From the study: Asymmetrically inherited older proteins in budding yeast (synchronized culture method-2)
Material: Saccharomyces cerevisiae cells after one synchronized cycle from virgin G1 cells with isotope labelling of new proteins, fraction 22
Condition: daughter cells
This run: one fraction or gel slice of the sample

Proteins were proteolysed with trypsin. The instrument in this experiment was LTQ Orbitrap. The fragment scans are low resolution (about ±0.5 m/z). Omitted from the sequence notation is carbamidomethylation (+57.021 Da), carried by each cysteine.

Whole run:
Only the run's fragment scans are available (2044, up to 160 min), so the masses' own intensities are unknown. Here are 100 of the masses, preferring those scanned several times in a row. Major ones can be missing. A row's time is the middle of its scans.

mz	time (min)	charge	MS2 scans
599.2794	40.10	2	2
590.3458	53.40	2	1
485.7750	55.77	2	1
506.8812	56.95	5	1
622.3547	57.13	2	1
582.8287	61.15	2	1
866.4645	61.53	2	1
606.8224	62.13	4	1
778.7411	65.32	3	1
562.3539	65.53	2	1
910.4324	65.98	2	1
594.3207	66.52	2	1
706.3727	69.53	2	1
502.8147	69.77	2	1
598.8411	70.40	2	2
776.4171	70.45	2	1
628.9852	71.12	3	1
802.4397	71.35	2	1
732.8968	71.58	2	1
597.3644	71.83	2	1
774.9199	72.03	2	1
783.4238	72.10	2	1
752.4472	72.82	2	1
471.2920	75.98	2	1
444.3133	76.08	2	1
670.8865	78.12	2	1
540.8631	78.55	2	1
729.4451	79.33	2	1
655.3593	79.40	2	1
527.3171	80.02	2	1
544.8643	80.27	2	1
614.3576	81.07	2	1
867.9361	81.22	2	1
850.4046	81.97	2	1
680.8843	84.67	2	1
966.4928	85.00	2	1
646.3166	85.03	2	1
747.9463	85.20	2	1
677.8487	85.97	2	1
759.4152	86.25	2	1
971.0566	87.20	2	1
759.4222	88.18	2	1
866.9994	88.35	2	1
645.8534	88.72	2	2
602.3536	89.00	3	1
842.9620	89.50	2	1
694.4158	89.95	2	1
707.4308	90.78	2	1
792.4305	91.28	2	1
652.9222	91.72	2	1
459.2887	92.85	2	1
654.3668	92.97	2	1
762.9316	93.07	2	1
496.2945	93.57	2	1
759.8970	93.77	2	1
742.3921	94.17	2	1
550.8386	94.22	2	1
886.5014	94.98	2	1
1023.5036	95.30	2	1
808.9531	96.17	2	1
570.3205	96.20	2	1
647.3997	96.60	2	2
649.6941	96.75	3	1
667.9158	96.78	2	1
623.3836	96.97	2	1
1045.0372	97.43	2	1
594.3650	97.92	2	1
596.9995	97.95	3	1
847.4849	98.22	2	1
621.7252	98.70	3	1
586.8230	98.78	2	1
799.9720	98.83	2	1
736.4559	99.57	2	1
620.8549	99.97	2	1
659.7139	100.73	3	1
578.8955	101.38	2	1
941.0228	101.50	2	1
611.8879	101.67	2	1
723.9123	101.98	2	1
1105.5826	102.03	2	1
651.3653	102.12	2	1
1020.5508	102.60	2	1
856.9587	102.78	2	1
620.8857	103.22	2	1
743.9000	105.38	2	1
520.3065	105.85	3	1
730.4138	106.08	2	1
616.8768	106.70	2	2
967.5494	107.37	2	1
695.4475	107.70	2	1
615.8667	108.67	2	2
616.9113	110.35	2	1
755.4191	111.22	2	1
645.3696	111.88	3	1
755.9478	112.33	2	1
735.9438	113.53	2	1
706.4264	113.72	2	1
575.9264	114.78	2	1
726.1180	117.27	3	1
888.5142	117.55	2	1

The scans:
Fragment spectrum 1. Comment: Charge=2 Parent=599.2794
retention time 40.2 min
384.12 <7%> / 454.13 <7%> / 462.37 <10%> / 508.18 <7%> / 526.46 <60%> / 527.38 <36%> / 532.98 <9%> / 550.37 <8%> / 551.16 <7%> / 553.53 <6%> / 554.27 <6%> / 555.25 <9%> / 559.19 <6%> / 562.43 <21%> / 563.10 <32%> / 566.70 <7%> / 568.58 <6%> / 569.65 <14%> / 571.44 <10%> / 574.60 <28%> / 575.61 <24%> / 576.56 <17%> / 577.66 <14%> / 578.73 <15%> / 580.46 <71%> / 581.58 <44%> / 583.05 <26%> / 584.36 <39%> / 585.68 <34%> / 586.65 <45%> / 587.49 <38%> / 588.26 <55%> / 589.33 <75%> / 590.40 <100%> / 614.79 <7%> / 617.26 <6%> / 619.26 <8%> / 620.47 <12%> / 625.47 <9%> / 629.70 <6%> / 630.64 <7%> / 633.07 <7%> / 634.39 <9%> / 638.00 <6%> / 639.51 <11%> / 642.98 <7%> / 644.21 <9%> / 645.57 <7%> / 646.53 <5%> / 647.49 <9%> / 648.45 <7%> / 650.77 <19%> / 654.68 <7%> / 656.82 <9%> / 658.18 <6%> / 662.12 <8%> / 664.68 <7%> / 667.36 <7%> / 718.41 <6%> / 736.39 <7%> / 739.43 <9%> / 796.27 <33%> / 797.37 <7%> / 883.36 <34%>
What each peak is:
462.37,y6
625.47,y7
739.43,y9
796.27,y10
883.36,y11
736.39,b9
384.12,b5-H2O
555.25,b8-H2O
718.41,b9-H2O
590.40,precursor-H2O²⁺
797.37,y10 iso1
Likeliest peptide: GGSISGGGYGSGGGK, 90%
From: Keratin, type II cytoskeletal 2 epidermal (KRT2, P35908, Homo sapiens) (or a close relative), a common contaminant

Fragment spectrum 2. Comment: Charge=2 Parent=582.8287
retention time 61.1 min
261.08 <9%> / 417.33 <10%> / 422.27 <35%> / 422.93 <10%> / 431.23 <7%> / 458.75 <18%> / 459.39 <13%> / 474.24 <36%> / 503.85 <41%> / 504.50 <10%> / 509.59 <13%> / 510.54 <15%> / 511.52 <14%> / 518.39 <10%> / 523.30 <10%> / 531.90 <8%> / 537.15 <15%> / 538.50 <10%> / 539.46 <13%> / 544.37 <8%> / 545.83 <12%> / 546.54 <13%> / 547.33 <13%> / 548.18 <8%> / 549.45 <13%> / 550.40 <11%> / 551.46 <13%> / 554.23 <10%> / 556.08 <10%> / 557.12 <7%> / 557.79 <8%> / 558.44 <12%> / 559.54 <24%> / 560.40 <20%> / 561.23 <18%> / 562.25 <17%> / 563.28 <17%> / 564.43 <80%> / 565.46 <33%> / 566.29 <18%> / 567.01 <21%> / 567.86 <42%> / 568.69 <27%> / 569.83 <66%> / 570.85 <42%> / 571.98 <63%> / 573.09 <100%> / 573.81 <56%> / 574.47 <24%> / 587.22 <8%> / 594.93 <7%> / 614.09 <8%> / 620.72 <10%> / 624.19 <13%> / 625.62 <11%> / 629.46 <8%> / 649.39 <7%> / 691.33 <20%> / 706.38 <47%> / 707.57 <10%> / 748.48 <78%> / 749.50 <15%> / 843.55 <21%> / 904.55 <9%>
What each peak is:
422.93,y5
706.38,y8
843.55,y9
422.27,y9²⁺
503.85,y10²⁺
539.46,y11²⁺
571.98,b5
554.23,b5-H2O
431.23,a4
573.81,precursor-H2O²⁺
707.57,y8 iso1
Likeliest peptide: SAYHLIGGVGGK(+6.02), 99%
From: Protein transport protein SEC24 (SEC24, P40482)

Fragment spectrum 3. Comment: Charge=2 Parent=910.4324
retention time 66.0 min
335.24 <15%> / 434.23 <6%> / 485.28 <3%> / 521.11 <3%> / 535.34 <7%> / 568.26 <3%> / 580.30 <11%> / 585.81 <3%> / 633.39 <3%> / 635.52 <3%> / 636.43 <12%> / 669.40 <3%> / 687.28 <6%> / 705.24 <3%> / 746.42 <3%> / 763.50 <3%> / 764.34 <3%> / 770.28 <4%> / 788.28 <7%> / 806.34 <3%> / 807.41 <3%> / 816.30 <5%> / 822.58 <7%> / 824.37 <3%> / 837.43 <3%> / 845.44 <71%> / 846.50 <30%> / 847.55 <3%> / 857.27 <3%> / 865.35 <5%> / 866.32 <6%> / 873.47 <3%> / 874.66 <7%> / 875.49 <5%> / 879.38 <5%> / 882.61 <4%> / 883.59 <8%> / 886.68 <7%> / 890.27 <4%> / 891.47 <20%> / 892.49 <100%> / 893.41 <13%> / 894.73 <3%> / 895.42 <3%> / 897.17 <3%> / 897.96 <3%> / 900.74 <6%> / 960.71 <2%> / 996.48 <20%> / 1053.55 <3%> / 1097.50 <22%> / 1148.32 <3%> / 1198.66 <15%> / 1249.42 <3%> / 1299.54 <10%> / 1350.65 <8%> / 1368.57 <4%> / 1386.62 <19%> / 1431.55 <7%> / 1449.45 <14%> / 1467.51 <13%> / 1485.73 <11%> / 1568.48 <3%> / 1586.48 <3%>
What each peak is:
335.24,y3
535.34,y5
636.43,y6
822.58,y7
996.48,y9
1097.50,y10
1198.66,y11
1299.54,y12
521.11,b6
824.37,b9
1485.73,b15
891.47,y8-H2O
892.49,y8-NH3
705.24,b8-H2O
806.34,b9-H2O
1386.62,b14 or y13
Likeliest peptide: STSSASTTTSSWTTVTSK, 99%
From: Protein SMY2 (SMY2, P32909)

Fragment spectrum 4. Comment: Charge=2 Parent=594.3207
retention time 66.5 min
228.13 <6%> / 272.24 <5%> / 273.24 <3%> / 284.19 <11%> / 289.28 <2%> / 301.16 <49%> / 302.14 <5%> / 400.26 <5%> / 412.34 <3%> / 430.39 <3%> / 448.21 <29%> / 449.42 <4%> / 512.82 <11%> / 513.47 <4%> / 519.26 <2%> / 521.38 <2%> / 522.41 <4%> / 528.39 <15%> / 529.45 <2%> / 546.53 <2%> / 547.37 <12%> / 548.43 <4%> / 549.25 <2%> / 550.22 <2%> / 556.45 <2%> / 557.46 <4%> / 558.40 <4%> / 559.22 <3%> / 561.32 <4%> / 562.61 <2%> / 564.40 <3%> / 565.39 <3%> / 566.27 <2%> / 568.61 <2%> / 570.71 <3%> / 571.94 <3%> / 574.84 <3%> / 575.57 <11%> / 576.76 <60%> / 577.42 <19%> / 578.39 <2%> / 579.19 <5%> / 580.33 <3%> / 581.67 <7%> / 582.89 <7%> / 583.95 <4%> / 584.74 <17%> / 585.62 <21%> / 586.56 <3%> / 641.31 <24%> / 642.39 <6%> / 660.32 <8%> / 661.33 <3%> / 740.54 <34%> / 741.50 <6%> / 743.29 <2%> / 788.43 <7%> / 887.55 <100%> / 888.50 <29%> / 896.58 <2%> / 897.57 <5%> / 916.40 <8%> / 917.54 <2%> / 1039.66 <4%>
What each peak is:
272.24,y2
400.26,y3
528.39,y4
641.31,y5
740.54,y6
887.55,y7
512.82,y8²⁺
301.16,b2
448.21,b3
547.37,b4
660.32,b5
788.43,b6
916.40,b7
284.19,b2-NH3
585.62,precursor-H2O²⁺
529.45,y4 iso1
548.43,b4 iso1
661.33,b5 iso1
741.50,y6 iso1
888.50,y7 iso1
917.54,b7 iso1
Likeliest peptide: YHFVIQQPR, 99%
From: Exportin-1 (CRM1, P30822)

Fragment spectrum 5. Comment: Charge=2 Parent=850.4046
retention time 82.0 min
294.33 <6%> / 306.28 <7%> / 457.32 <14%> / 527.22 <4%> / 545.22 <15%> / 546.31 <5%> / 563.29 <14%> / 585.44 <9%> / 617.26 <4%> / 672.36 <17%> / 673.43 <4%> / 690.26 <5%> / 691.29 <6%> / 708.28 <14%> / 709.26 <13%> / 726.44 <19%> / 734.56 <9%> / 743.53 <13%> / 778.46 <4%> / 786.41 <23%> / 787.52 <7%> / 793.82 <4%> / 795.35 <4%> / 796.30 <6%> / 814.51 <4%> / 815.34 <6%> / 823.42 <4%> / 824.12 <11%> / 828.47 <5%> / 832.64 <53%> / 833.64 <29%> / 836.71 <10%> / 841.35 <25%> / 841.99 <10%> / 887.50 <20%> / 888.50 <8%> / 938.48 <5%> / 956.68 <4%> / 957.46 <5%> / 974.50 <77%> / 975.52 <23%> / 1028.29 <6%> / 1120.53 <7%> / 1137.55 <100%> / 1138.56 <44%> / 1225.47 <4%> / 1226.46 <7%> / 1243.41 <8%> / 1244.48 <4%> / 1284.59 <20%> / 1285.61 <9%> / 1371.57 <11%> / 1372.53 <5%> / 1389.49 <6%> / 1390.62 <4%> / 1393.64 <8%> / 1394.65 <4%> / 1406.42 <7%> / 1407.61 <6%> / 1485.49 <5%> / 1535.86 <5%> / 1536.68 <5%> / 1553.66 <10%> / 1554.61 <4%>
What each peak is:
294.33,y2
457.32,y3
585.44,y4
672.36,y5
786.41,y6
887.50,y7
974.50,y8
1137.55,y9
1284.59,y10
1371.57,y11
743.53,y12²⁺
793.82,y13²⁺
563.29,b5
726.44,b6
1553.66,b13
957.46,y8-NH3
1120.53,y9-NH3
734.56,y12-H2O²⁺
545.22,b5-H2O
708.28,b6-H2O
795.35,b7-H2O
796.30,b7-NH3
1536.68,b13-NH3
841.35,precursor-H2O²⁺
673.43,y5 iso1
787.52,y6 iso1
888.50,y7 iso1
975.52,y8 iso1
1138.56,y9 iso1
1285.61,y10 iso1
1372.53,y11 iso1
1554.61,b13 iso1
Likeliest peptide: ITNSFYSTNSQYFK, 99%
From: 26S proteasome regulatory subunit RPN9 (RPN9, Q04062)

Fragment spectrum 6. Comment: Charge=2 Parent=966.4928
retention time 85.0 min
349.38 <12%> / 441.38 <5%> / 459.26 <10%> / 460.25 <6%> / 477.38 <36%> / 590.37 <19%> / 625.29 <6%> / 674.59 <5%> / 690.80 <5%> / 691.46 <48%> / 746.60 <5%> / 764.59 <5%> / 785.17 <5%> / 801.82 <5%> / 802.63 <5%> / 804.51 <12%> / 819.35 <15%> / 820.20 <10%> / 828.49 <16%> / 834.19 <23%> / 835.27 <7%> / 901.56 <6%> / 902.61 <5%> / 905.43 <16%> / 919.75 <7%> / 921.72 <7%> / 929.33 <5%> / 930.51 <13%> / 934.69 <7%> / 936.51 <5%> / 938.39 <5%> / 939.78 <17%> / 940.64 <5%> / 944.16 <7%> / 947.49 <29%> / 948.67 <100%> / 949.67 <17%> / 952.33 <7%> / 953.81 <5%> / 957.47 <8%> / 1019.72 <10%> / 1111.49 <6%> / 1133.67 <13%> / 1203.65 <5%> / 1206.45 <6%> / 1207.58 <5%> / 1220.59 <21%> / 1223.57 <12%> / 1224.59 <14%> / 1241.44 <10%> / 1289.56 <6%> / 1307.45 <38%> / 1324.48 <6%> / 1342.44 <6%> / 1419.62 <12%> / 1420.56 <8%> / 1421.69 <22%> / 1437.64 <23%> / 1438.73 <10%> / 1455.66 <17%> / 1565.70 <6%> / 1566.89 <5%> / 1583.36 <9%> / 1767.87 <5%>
What each peak is:
349.38,y3
477.38,y4
590.37,y5
691.46,y6
804.51,y7
905.43,y8
1019.72,y9
1133.67,y10
1220.59,y11
1307.45,y12
1421.69,y13
785.17,y14²⁺
828.49,y15²⁺
625.29,b5
1241.44,b11
1342.44,b12
1455.66,b13
459.26,y4-H2O
1203.65,y11-NH3
1289.56,y12-H2O
1111.49,b10-NH3
1223.57,b11-H2O
1224.59,b11-NH3
1324.48,b12-H2O
1437.64,b13-H2O
1565.70,b14-H2O
1767.87,b16-H2O
957.47,precursor-H2O²⁺
Likeliest peptide: LYSFNSSNNTLTIQTTK, 99%
From: Protein LSM12 (LSM12, P38828)

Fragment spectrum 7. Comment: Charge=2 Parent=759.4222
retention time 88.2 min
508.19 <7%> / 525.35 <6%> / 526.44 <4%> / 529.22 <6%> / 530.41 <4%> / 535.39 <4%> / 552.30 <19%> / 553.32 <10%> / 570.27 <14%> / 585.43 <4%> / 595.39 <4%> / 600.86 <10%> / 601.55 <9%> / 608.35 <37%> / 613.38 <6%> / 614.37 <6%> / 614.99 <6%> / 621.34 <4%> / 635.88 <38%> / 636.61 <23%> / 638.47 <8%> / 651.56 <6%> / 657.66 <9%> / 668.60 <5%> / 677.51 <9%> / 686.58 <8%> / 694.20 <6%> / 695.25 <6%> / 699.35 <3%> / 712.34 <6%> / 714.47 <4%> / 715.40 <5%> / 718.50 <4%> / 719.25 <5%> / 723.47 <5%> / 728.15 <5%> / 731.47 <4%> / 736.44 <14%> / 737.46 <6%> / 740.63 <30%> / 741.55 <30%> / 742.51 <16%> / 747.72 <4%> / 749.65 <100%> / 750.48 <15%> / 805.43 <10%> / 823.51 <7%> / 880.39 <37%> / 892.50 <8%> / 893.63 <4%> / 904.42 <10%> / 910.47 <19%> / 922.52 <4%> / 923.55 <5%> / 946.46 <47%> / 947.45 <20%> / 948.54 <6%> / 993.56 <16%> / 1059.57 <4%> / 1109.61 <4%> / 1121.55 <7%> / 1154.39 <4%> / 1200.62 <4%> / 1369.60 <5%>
What each peak is:
608.35,y5
736.44,y6
823.51,y7
880.39,y8
993.56,y9
1121.55,y10
525.35,b5
638.47,b6
910.47,b9
805.43,y7-H2O
552.30,y10-H2O²⁺
621.34,b6-NH3
677.51,b7-H2O
892.50,b9-H2O
737.46,y6 iso1
Likeliest peptide: LGILQIGSQPSNYK, 90%
From: UPF0744 protein YSC83 (YSC83, P32792)

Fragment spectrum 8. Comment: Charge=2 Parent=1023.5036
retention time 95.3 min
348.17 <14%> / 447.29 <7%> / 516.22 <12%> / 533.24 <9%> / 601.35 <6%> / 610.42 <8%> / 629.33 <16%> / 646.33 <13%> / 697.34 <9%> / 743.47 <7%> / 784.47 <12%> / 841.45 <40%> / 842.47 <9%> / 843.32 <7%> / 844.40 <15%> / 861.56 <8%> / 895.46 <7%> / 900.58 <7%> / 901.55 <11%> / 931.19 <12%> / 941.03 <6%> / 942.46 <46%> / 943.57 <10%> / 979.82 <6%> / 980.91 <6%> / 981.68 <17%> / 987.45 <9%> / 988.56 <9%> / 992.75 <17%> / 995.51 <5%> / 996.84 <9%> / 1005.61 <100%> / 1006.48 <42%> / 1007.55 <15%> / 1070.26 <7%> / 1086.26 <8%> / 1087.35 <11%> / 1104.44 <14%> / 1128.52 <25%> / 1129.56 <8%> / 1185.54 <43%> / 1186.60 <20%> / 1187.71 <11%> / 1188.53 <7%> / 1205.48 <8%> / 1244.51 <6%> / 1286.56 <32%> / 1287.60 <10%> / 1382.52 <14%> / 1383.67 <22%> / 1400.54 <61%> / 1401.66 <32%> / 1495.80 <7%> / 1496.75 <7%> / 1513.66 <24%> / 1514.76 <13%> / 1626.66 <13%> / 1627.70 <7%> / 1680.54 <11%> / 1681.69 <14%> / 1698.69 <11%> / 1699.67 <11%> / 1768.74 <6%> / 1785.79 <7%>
What each peak is:
348.17,y4
447.29,y5
610.42,y6
697.34,y7
784.47,y8
841.45,y9
942.46,y10
1128.52,y11
1185.54,y12
1286.56,y13
1400.54,y14
1513.66,y15
1626.66,y16
895.46,y17²⁺
931.19,y18²⁺
533.24,b5
646.33,b6
861.56,b8
1104.44,b10
1205.48,b11
1698.69,b16
1785.79,b17
1382.52,y14-H2O
1383.67,y14-NH3
1495.80,y15-H2O
516.22,b5-NH3
629.33,b6-NH3
743.47,b7-NH3
844.40,b8-NH3
900.58,b9-H2O
901.55,b9-NH3
1244.51,b12-H2O
1681.69,b16-NH3
1768.74,b17-NH3
842.47,y9 iso1
943.57,y10 iso1
1129.56,y11 iso1
1186.60,y12 iso1
1287.60,y13 iso1
1401.66,y14 iso1
1514.76,y15 iso1
1627.70,y16 iso1
1699.67,b16 iso1
Likeliest peptide: ANAYLINTGWTGSSYVSGGK, 99%
From: Phosphoenolpyruvate carboxykinase (ATP) (PCK1, P10963)

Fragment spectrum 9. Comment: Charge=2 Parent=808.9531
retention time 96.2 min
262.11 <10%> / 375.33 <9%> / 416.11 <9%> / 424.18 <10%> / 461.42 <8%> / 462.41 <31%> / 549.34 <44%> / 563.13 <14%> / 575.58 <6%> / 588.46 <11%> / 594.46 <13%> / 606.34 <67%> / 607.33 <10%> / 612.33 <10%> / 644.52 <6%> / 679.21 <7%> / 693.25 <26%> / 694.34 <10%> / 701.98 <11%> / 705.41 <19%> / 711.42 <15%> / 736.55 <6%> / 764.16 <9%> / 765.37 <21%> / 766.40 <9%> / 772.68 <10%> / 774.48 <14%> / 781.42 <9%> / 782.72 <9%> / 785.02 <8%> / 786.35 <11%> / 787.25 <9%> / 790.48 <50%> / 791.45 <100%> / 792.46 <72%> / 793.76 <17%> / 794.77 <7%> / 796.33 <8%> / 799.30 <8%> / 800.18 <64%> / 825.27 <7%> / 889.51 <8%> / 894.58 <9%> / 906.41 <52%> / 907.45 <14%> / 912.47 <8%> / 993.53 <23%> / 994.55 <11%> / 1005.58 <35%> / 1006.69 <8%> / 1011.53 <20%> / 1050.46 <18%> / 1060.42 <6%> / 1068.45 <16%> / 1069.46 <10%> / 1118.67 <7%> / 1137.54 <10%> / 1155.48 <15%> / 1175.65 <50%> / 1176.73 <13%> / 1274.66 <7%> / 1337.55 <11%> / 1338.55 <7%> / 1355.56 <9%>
What each peak is:
262.11,y2
375.33,y3
462.41,y4
549.34,y5
606.34,y6
705.41,y7
792.46,y8
906.41,y9
1005.58,y10
1118.67,y11
1175.65,y12
588.46,y12²⁺
1274.66,y13
612.33,b7
711.42,b8
912.47,b10
1011.53,b11
424.18,b5-H2O
594.46,b7-H2O
894.58,b10-H2O
993.53,b11-H2O
800.18,precursor-H2O²⁺
607.33,y6 iso1
907.45,y9 iso1
1006.69,y10 iso1
1176.73,y12 iso1
Likeliest peptide: GALTVGIVNSVGSSISR, 99%
From: Glutamine--fructose-6-phosphate aminotransferase [isomerizing] (GFA1, P14742)

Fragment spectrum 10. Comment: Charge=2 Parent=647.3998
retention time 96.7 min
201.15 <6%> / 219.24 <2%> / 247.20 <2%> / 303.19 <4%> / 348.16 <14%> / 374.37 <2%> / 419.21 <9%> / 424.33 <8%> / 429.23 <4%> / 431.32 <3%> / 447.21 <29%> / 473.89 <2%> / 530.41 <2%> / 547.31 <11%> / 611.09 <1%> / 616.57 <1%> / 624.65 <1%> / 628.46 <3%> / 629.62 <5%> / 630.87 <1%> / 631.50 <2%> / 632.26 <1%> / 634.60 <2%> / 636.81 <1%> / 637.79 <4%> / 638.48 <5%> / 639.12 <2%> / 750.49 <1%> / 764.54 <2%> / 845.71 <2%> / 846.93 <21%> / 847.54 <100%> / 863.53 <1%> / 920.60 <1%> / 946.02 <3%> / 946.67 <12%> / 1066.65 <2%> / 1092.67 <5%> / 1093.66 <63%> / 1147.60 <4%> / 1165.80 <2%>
What each peak is:
847.54,y9
424.33,y9²⁺
946.67,y10
473.89,y10²⁺
1093.66,y11
547.31,y11²⁺
201.15,b2
348.16,b3
447.21,b4
429.23,b4-H2O
419.21,a4 or y5-H2O
638.48,precursor-H2O²⁺
Likeliest peptide: TVFVPLTVGGGIK(+6.02), 90%
From: Imidazole glycerol phosphate synthase hisHF (HIS7, P33734)

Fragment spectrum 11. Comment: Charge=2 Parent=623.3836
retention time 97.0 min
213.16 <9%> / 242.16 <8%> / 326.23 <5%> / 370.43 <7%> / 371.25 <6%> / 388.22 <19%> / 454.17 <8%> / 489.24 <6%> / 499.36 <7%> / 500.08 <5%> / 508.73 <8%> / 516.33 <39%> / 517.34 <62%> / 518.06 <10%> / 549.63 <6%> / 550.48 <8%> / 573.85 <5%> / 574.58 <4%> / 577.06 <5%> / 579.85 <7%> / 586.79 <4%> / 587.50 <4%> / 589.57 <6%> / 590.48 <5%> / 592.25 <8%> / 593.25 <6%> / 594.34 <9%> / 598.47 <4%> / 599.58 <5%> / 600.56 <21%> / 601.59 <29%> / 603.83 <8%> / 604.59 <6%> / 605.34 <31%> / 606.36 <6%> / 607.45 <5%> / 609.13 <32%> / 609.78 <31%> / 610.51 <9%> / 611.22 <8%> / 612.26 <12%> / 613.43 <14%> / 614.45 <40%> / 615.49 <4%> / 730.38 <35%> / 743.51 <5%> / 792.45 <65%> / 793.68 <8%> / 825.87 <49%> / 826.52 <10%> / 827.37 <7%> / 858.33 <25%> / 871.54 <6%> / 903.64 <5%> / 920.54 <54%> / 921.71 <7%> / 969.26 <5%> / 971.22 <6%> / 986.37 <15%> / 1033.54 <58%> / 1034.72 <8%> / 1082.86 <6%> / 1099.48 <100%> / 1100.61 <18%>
What each peak is:
388.22,y3
516.33,y4
792.45,y6
920.54,y7
1033.54,y8
517.34,y8²⁺
573.85,y9²⁺
213.16,b2
326.23,b3
454.17,b4
730.38,b6
858.33,b7
986.37,b8
1099.48,b9
242.16,y2-H2O
499.36,y4-NH3
612.26,y5-NH3
614.45,precursor-H2O²⁺
921.71,y7 iso1
1034.72,y8 iso1
1100.61,b9 iso1
Likeliest peptide: VIIQYLQQLK, 99%
From: Dolichol-phosphate mannosyltransferase (DPM1, P14020)

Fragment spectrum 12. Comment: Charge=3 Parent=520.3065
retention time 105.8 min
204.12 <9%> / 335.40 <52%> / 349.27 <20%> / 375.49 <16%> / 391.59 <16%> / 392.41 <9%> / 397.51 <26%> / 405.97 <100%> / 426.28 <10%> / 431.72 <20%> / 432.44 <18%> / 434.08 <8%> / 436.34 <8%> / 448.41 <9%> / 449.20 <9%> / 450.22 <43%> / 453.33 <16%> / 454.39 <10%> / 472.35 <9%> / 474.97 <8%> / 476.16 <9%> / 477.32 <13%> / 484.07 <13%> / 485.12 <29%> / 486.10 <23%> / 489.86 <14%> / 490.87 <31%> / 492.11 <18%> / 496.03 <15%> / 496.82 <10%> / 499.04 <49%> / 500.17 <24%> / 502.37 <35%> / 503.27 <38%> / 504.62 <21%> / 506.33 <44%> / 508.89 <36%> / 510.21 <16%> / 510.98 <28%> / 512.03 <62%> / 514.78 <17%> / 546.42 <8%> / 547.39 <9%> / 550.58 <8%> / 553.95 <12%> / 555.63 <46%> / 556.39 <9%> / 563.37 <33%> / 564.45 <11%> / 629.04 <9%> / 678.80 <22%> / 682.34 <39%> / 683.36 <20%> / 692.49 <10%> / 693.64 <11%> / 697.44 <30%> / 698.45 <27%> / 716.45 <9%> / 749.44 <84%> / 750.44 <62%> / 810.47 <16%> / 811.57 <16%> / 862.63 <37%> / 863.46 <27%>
What each peak is:
204.12,y2
450.22,y4
563.37,y5
692.49,y6
749.44,y7
375.49,y7²⁺
862.63,y8
431.72,y8²⁺
553.95,y10²⁺
453.33,b4
697.44,b6
349.27,b6²⁺
810.47,b7
405.97,b7²⁺
434.08,b8²⁺
499.04,b9²⁺
555.63,b10²⁺
629.04,b11²⁺
436.34,b4-NH3
564.45,y5 iso1
Likeliest peptide: KPLNPFLGELFVGK, 99%
From: Oxysterol-binding protein homolog 4 (KES1, P35844)

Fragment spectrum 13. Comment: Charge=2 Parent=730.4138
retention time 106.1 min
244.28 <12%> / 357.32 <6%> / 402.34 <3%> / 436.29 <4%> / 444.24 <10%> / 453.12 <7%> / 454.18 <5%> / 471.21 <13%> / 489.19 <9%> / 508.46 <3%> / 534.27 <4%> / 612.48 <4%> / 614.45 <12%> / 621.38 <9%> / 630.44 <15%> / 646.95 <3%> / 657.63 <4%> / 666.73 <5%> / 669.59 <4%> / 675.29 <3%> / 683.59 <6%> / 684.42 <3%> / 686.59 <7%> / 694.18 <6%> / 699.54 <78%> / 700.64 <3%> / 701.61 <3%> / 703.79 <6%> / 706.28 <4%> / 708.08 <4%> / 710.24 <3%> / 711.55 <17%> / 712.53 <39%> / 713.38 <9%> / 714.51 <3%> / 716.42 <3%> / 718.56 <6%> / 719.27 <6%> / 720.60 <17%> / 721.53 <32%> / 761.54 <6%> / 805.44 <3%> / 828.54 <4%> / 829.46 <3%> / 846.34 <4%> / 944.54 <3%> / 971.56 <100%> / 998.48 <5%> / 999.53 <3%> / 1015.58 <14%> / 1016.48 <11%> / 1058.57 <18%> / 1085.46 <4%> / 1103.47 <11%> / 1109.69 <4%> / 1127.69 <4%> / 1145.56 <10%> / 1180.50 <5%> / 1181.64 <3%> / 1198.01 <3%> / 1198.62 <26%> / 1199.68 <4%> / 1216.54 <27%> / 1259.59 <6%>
What each peak is:
244.28,y2
357.32,y3
444.24,y4
614.45,y6
761.54,y7
971.56,y9
1058.57,y10
1145.56,y11
1259.59,y12
630.44,y12²⁺
402.34,b4
489.19,b5
699.54,b7
846.34,b8
1103.47,b11
1216.54,b12
1127.69,y11-H2O
621.38,y12-H2O²⁺
471.21,b5-H2O
998.48,b10-H2O
1085.46,b11-H2O
1198.62,b12-H2O
721.53,precursor-H2O²⁺
700.64,b7 iso1
Likeliest peptide: SLNSSPLFGLSIPK, 99%
From: DNA polymerase alpha subunit B (POL12, P38121)

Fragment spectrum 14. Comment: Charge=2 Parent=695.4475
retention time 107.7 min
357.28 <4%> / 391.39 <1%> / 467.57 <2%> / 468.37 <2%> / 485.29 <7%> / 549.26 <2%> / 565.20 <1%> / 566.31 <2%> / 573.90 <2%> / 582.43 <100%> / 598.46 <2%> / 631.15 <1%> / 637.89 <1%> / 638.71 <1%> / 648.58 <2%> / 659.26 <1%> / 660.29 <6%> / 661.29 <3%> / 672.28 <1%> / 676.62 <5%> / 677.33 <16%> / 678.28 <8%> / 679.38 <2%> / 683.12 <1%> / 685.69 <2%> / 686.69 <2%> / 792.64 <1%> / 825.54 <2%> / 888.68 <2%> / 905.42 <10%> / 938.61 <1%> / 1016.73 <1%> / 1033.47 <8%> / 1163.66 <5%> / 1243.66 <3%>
What each peak is:
357.28,y3
485.29,y4
825.54,y7
1163.66,y10
582.43,y10²⁺
905.42,b8
1033.47,b9
1243.66,b11
Likeliest peptide: LLPQINILQPIK, 99%
From: DNA-directed RNA polymerases I and III subunit RPAC1 (RPC40, P07703)

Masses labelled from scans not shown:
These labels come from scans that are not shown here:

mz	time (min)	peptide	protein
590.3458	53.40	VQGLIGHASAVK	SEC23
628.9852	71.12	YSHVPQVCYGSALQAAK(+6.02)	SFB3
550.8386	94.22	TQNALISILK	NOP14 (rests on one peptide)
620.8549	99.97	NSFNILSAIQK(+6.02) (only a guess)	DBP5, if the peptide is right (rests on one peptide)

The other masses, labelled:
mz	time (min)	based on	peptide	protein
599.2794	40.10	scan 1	GGSISGGGYGSGGGK	KRT2 of Homo sapiens (or a close relative), a contaminant
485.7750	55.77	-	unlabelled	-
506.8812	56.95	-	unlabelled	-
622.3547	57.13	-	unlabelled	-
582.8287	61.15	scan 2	SAYHLIGGVGGK(+6.02)	SEC24
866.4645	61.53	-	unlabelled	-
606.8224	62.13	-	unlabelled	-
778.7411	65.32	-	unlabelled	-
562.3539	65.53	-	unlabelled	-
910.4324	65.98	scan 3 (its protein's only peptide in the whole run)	STSSASTTTSSWTTVTSK	SMY2 (rests on one peptide)
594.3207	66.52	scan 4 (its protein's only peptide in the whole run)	YHFVIQQPR	CRM1 (rests on one peptide)
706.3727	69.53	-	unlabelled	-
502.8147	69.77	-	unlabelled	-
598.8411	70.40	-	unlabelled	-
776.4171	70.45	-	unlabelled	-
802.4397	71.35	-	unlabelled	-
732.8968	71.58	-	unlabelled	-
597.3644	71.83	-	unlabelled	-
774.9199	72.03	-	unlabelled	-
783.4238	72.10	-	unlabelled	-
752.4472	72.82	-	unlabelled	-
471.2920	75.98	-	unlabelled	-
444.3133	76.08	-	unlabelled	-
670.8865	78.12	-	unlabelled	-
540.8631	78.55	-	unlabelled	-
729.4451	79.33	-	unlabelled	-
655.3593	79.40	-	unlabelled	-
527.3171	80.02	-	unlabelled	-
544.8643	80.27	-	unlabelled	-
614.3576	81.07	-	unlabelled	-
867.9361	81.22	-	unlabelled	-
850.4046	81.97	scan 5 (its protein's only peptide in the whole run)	ITNSFYSTNSQYFK	RPN9 (rests on one peptide)
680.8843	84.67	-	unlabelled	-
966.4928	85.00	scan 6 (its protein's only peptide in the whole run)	LYSFNSSNNTLTIQTTK	LSM12 (rests on one peptide)
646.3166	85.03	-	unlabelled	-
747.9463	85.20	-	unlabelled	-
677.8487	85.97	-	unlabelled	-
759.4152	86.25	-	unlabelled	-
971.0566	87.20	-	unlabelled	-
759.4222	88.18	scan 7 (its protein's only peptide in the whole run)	LGILQIGSQPSNYK	YSC83 (rests on one peptide)
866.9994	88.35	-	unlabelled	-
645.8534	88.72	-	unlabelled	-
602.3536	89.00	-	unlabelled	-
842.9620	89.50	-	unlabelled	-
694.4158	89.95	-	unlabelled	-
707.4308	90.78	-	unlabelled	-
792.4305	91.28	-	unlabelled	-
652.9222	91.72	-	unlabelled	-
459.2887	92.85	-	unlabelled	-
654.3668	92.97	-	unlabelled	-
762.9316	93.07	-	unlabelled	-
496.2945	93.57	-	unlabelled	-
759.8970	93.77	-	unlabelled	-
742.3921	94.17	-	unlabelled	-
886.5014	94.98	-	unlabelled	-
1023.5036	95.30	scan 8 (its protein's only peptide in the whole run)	ANAYLINTGWTGSSYVSGGK	PCK1 (rests on one peptide)
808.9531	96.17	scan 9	GALTVGIVNSVGSSISR	GFA1
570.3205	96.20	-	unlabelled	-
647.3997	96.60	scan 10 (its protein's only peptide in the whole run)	TVFVPLTVGGGIK(+6.02)	HIS7 (rests on one peptide)
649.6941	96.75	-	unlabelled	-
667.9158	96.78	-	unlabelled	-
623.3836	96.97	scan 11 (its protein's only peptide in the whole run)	VIIQYLQQLK	DPM1 (rests on one peptide)
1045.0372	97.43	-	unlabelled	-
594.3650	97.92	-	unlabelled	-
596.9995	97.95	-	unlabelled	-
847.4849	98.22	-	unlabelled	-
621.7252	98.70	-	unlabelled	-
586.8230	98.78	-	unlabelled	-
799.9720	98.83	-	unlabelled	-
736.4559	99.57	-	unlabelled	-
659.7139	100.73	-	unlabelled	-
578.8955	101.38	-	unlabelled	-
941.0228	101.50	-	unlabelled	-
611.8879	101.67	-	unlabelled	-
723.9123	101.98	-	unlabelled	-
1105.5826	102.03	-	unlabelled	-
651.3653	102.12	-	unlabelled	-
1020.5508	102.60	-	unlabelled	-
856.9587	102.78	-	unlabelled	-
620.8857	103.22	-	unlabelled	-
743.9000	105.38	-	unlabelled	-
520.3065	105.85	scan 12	KPLNPFLGELFVGK	KES1
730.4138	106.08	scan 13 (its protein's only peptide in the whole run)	SLNSSPLFGLSIPK	POL12 (rests on one peptide)
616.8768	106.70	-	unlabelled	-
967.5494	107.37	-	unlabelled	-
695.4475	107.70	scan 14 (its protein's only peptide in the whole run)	LLPQINILQPIK	RPC40 (rests on one peptide)
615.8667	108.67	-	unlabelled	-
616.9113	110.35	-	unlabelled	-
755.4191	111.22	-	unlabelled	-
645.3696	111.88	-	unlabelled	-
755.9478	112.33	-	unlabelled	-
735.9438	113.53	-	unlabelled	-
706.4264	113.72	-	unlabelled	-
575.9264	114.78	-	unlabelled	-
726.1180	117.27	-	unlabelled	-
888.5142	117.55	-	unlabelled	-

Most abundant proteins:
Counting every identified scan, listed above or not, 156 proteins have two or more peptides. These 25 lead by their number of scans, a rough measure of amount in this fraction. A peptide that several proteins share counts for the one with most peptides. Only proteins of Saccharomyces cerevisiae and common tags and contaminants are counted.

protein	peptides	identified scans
Glyceraldehyde-3-phosphate dehydrogenase 2 (TDH2, P00358) (or a close relative)	2	18
Large ribosomal subunit protein eL43A (RPL43A, P0CX25)	2	17
Fructose-bisphosphate aldolase (FBA1, P14540)	3	16
Alcohol dehydrogenase 1 (ADH1, P00330)	2	12
Keratin, type II cytoskeletal 1 (KRT1, P04264, Homo sapiens), a common contaminant	7	9
Enolase 2 (ENO2, P00925)	2	9
Large ribosomal subunit protein uL4A (RPL4A, P10664)	4	8
Small ribosomal subunit protein uS2B (RPS0B, P46654) (or a close relative)	2	8
Fatty acid synthase subunit beta (FAS1, P07149)	6	7
Non-selective voltage-gated ion channel 1 (POR1, P04840)	5	7
5-methyltetrahydropteroyltriglutamate--homocysteine methyltransferase (MET6, P05694)	5	7
Pyruvate decarboxylase isozyme 1 (PDC1, P06169)	5	7
Large ribosomal subunit protein uL11A (RPL12A, P0CX53)	3	7
Keratin, type II cytoskeletal 2 epidermal (KRT2, P35908, Homo sapiens), a common contaminant	5	6
Pyruvate kinase 1 (CDC19, P00549)	4	6
Mannose-1-phosphate guanyltransferase (PSA1, P41940)	3	6
Elongation factor 1-alpha (TEF1, P02994)	2	6
Acetyl-CoA carboxylase (ACC1, Q00955)	5	5
Pentafunctional AROM polypeptide (ARO1, P08566)	5	5
Fatty acid synthase subunit alpha (FAS2, P19097)	5	5
ATP-dependent RNA helicase SUB2 (SUB2, Q07478)	4	5
Putative proline--tRNA ligase YHR020W (YHR020W, P38708)	4	5
Protein SCP160 (SCP160, P06105)	4	5
Acetyl-CoA acetyltransferase (ERG10, P41338)	3	5
Elongation factor 3A (YEF3, P16521)	3	5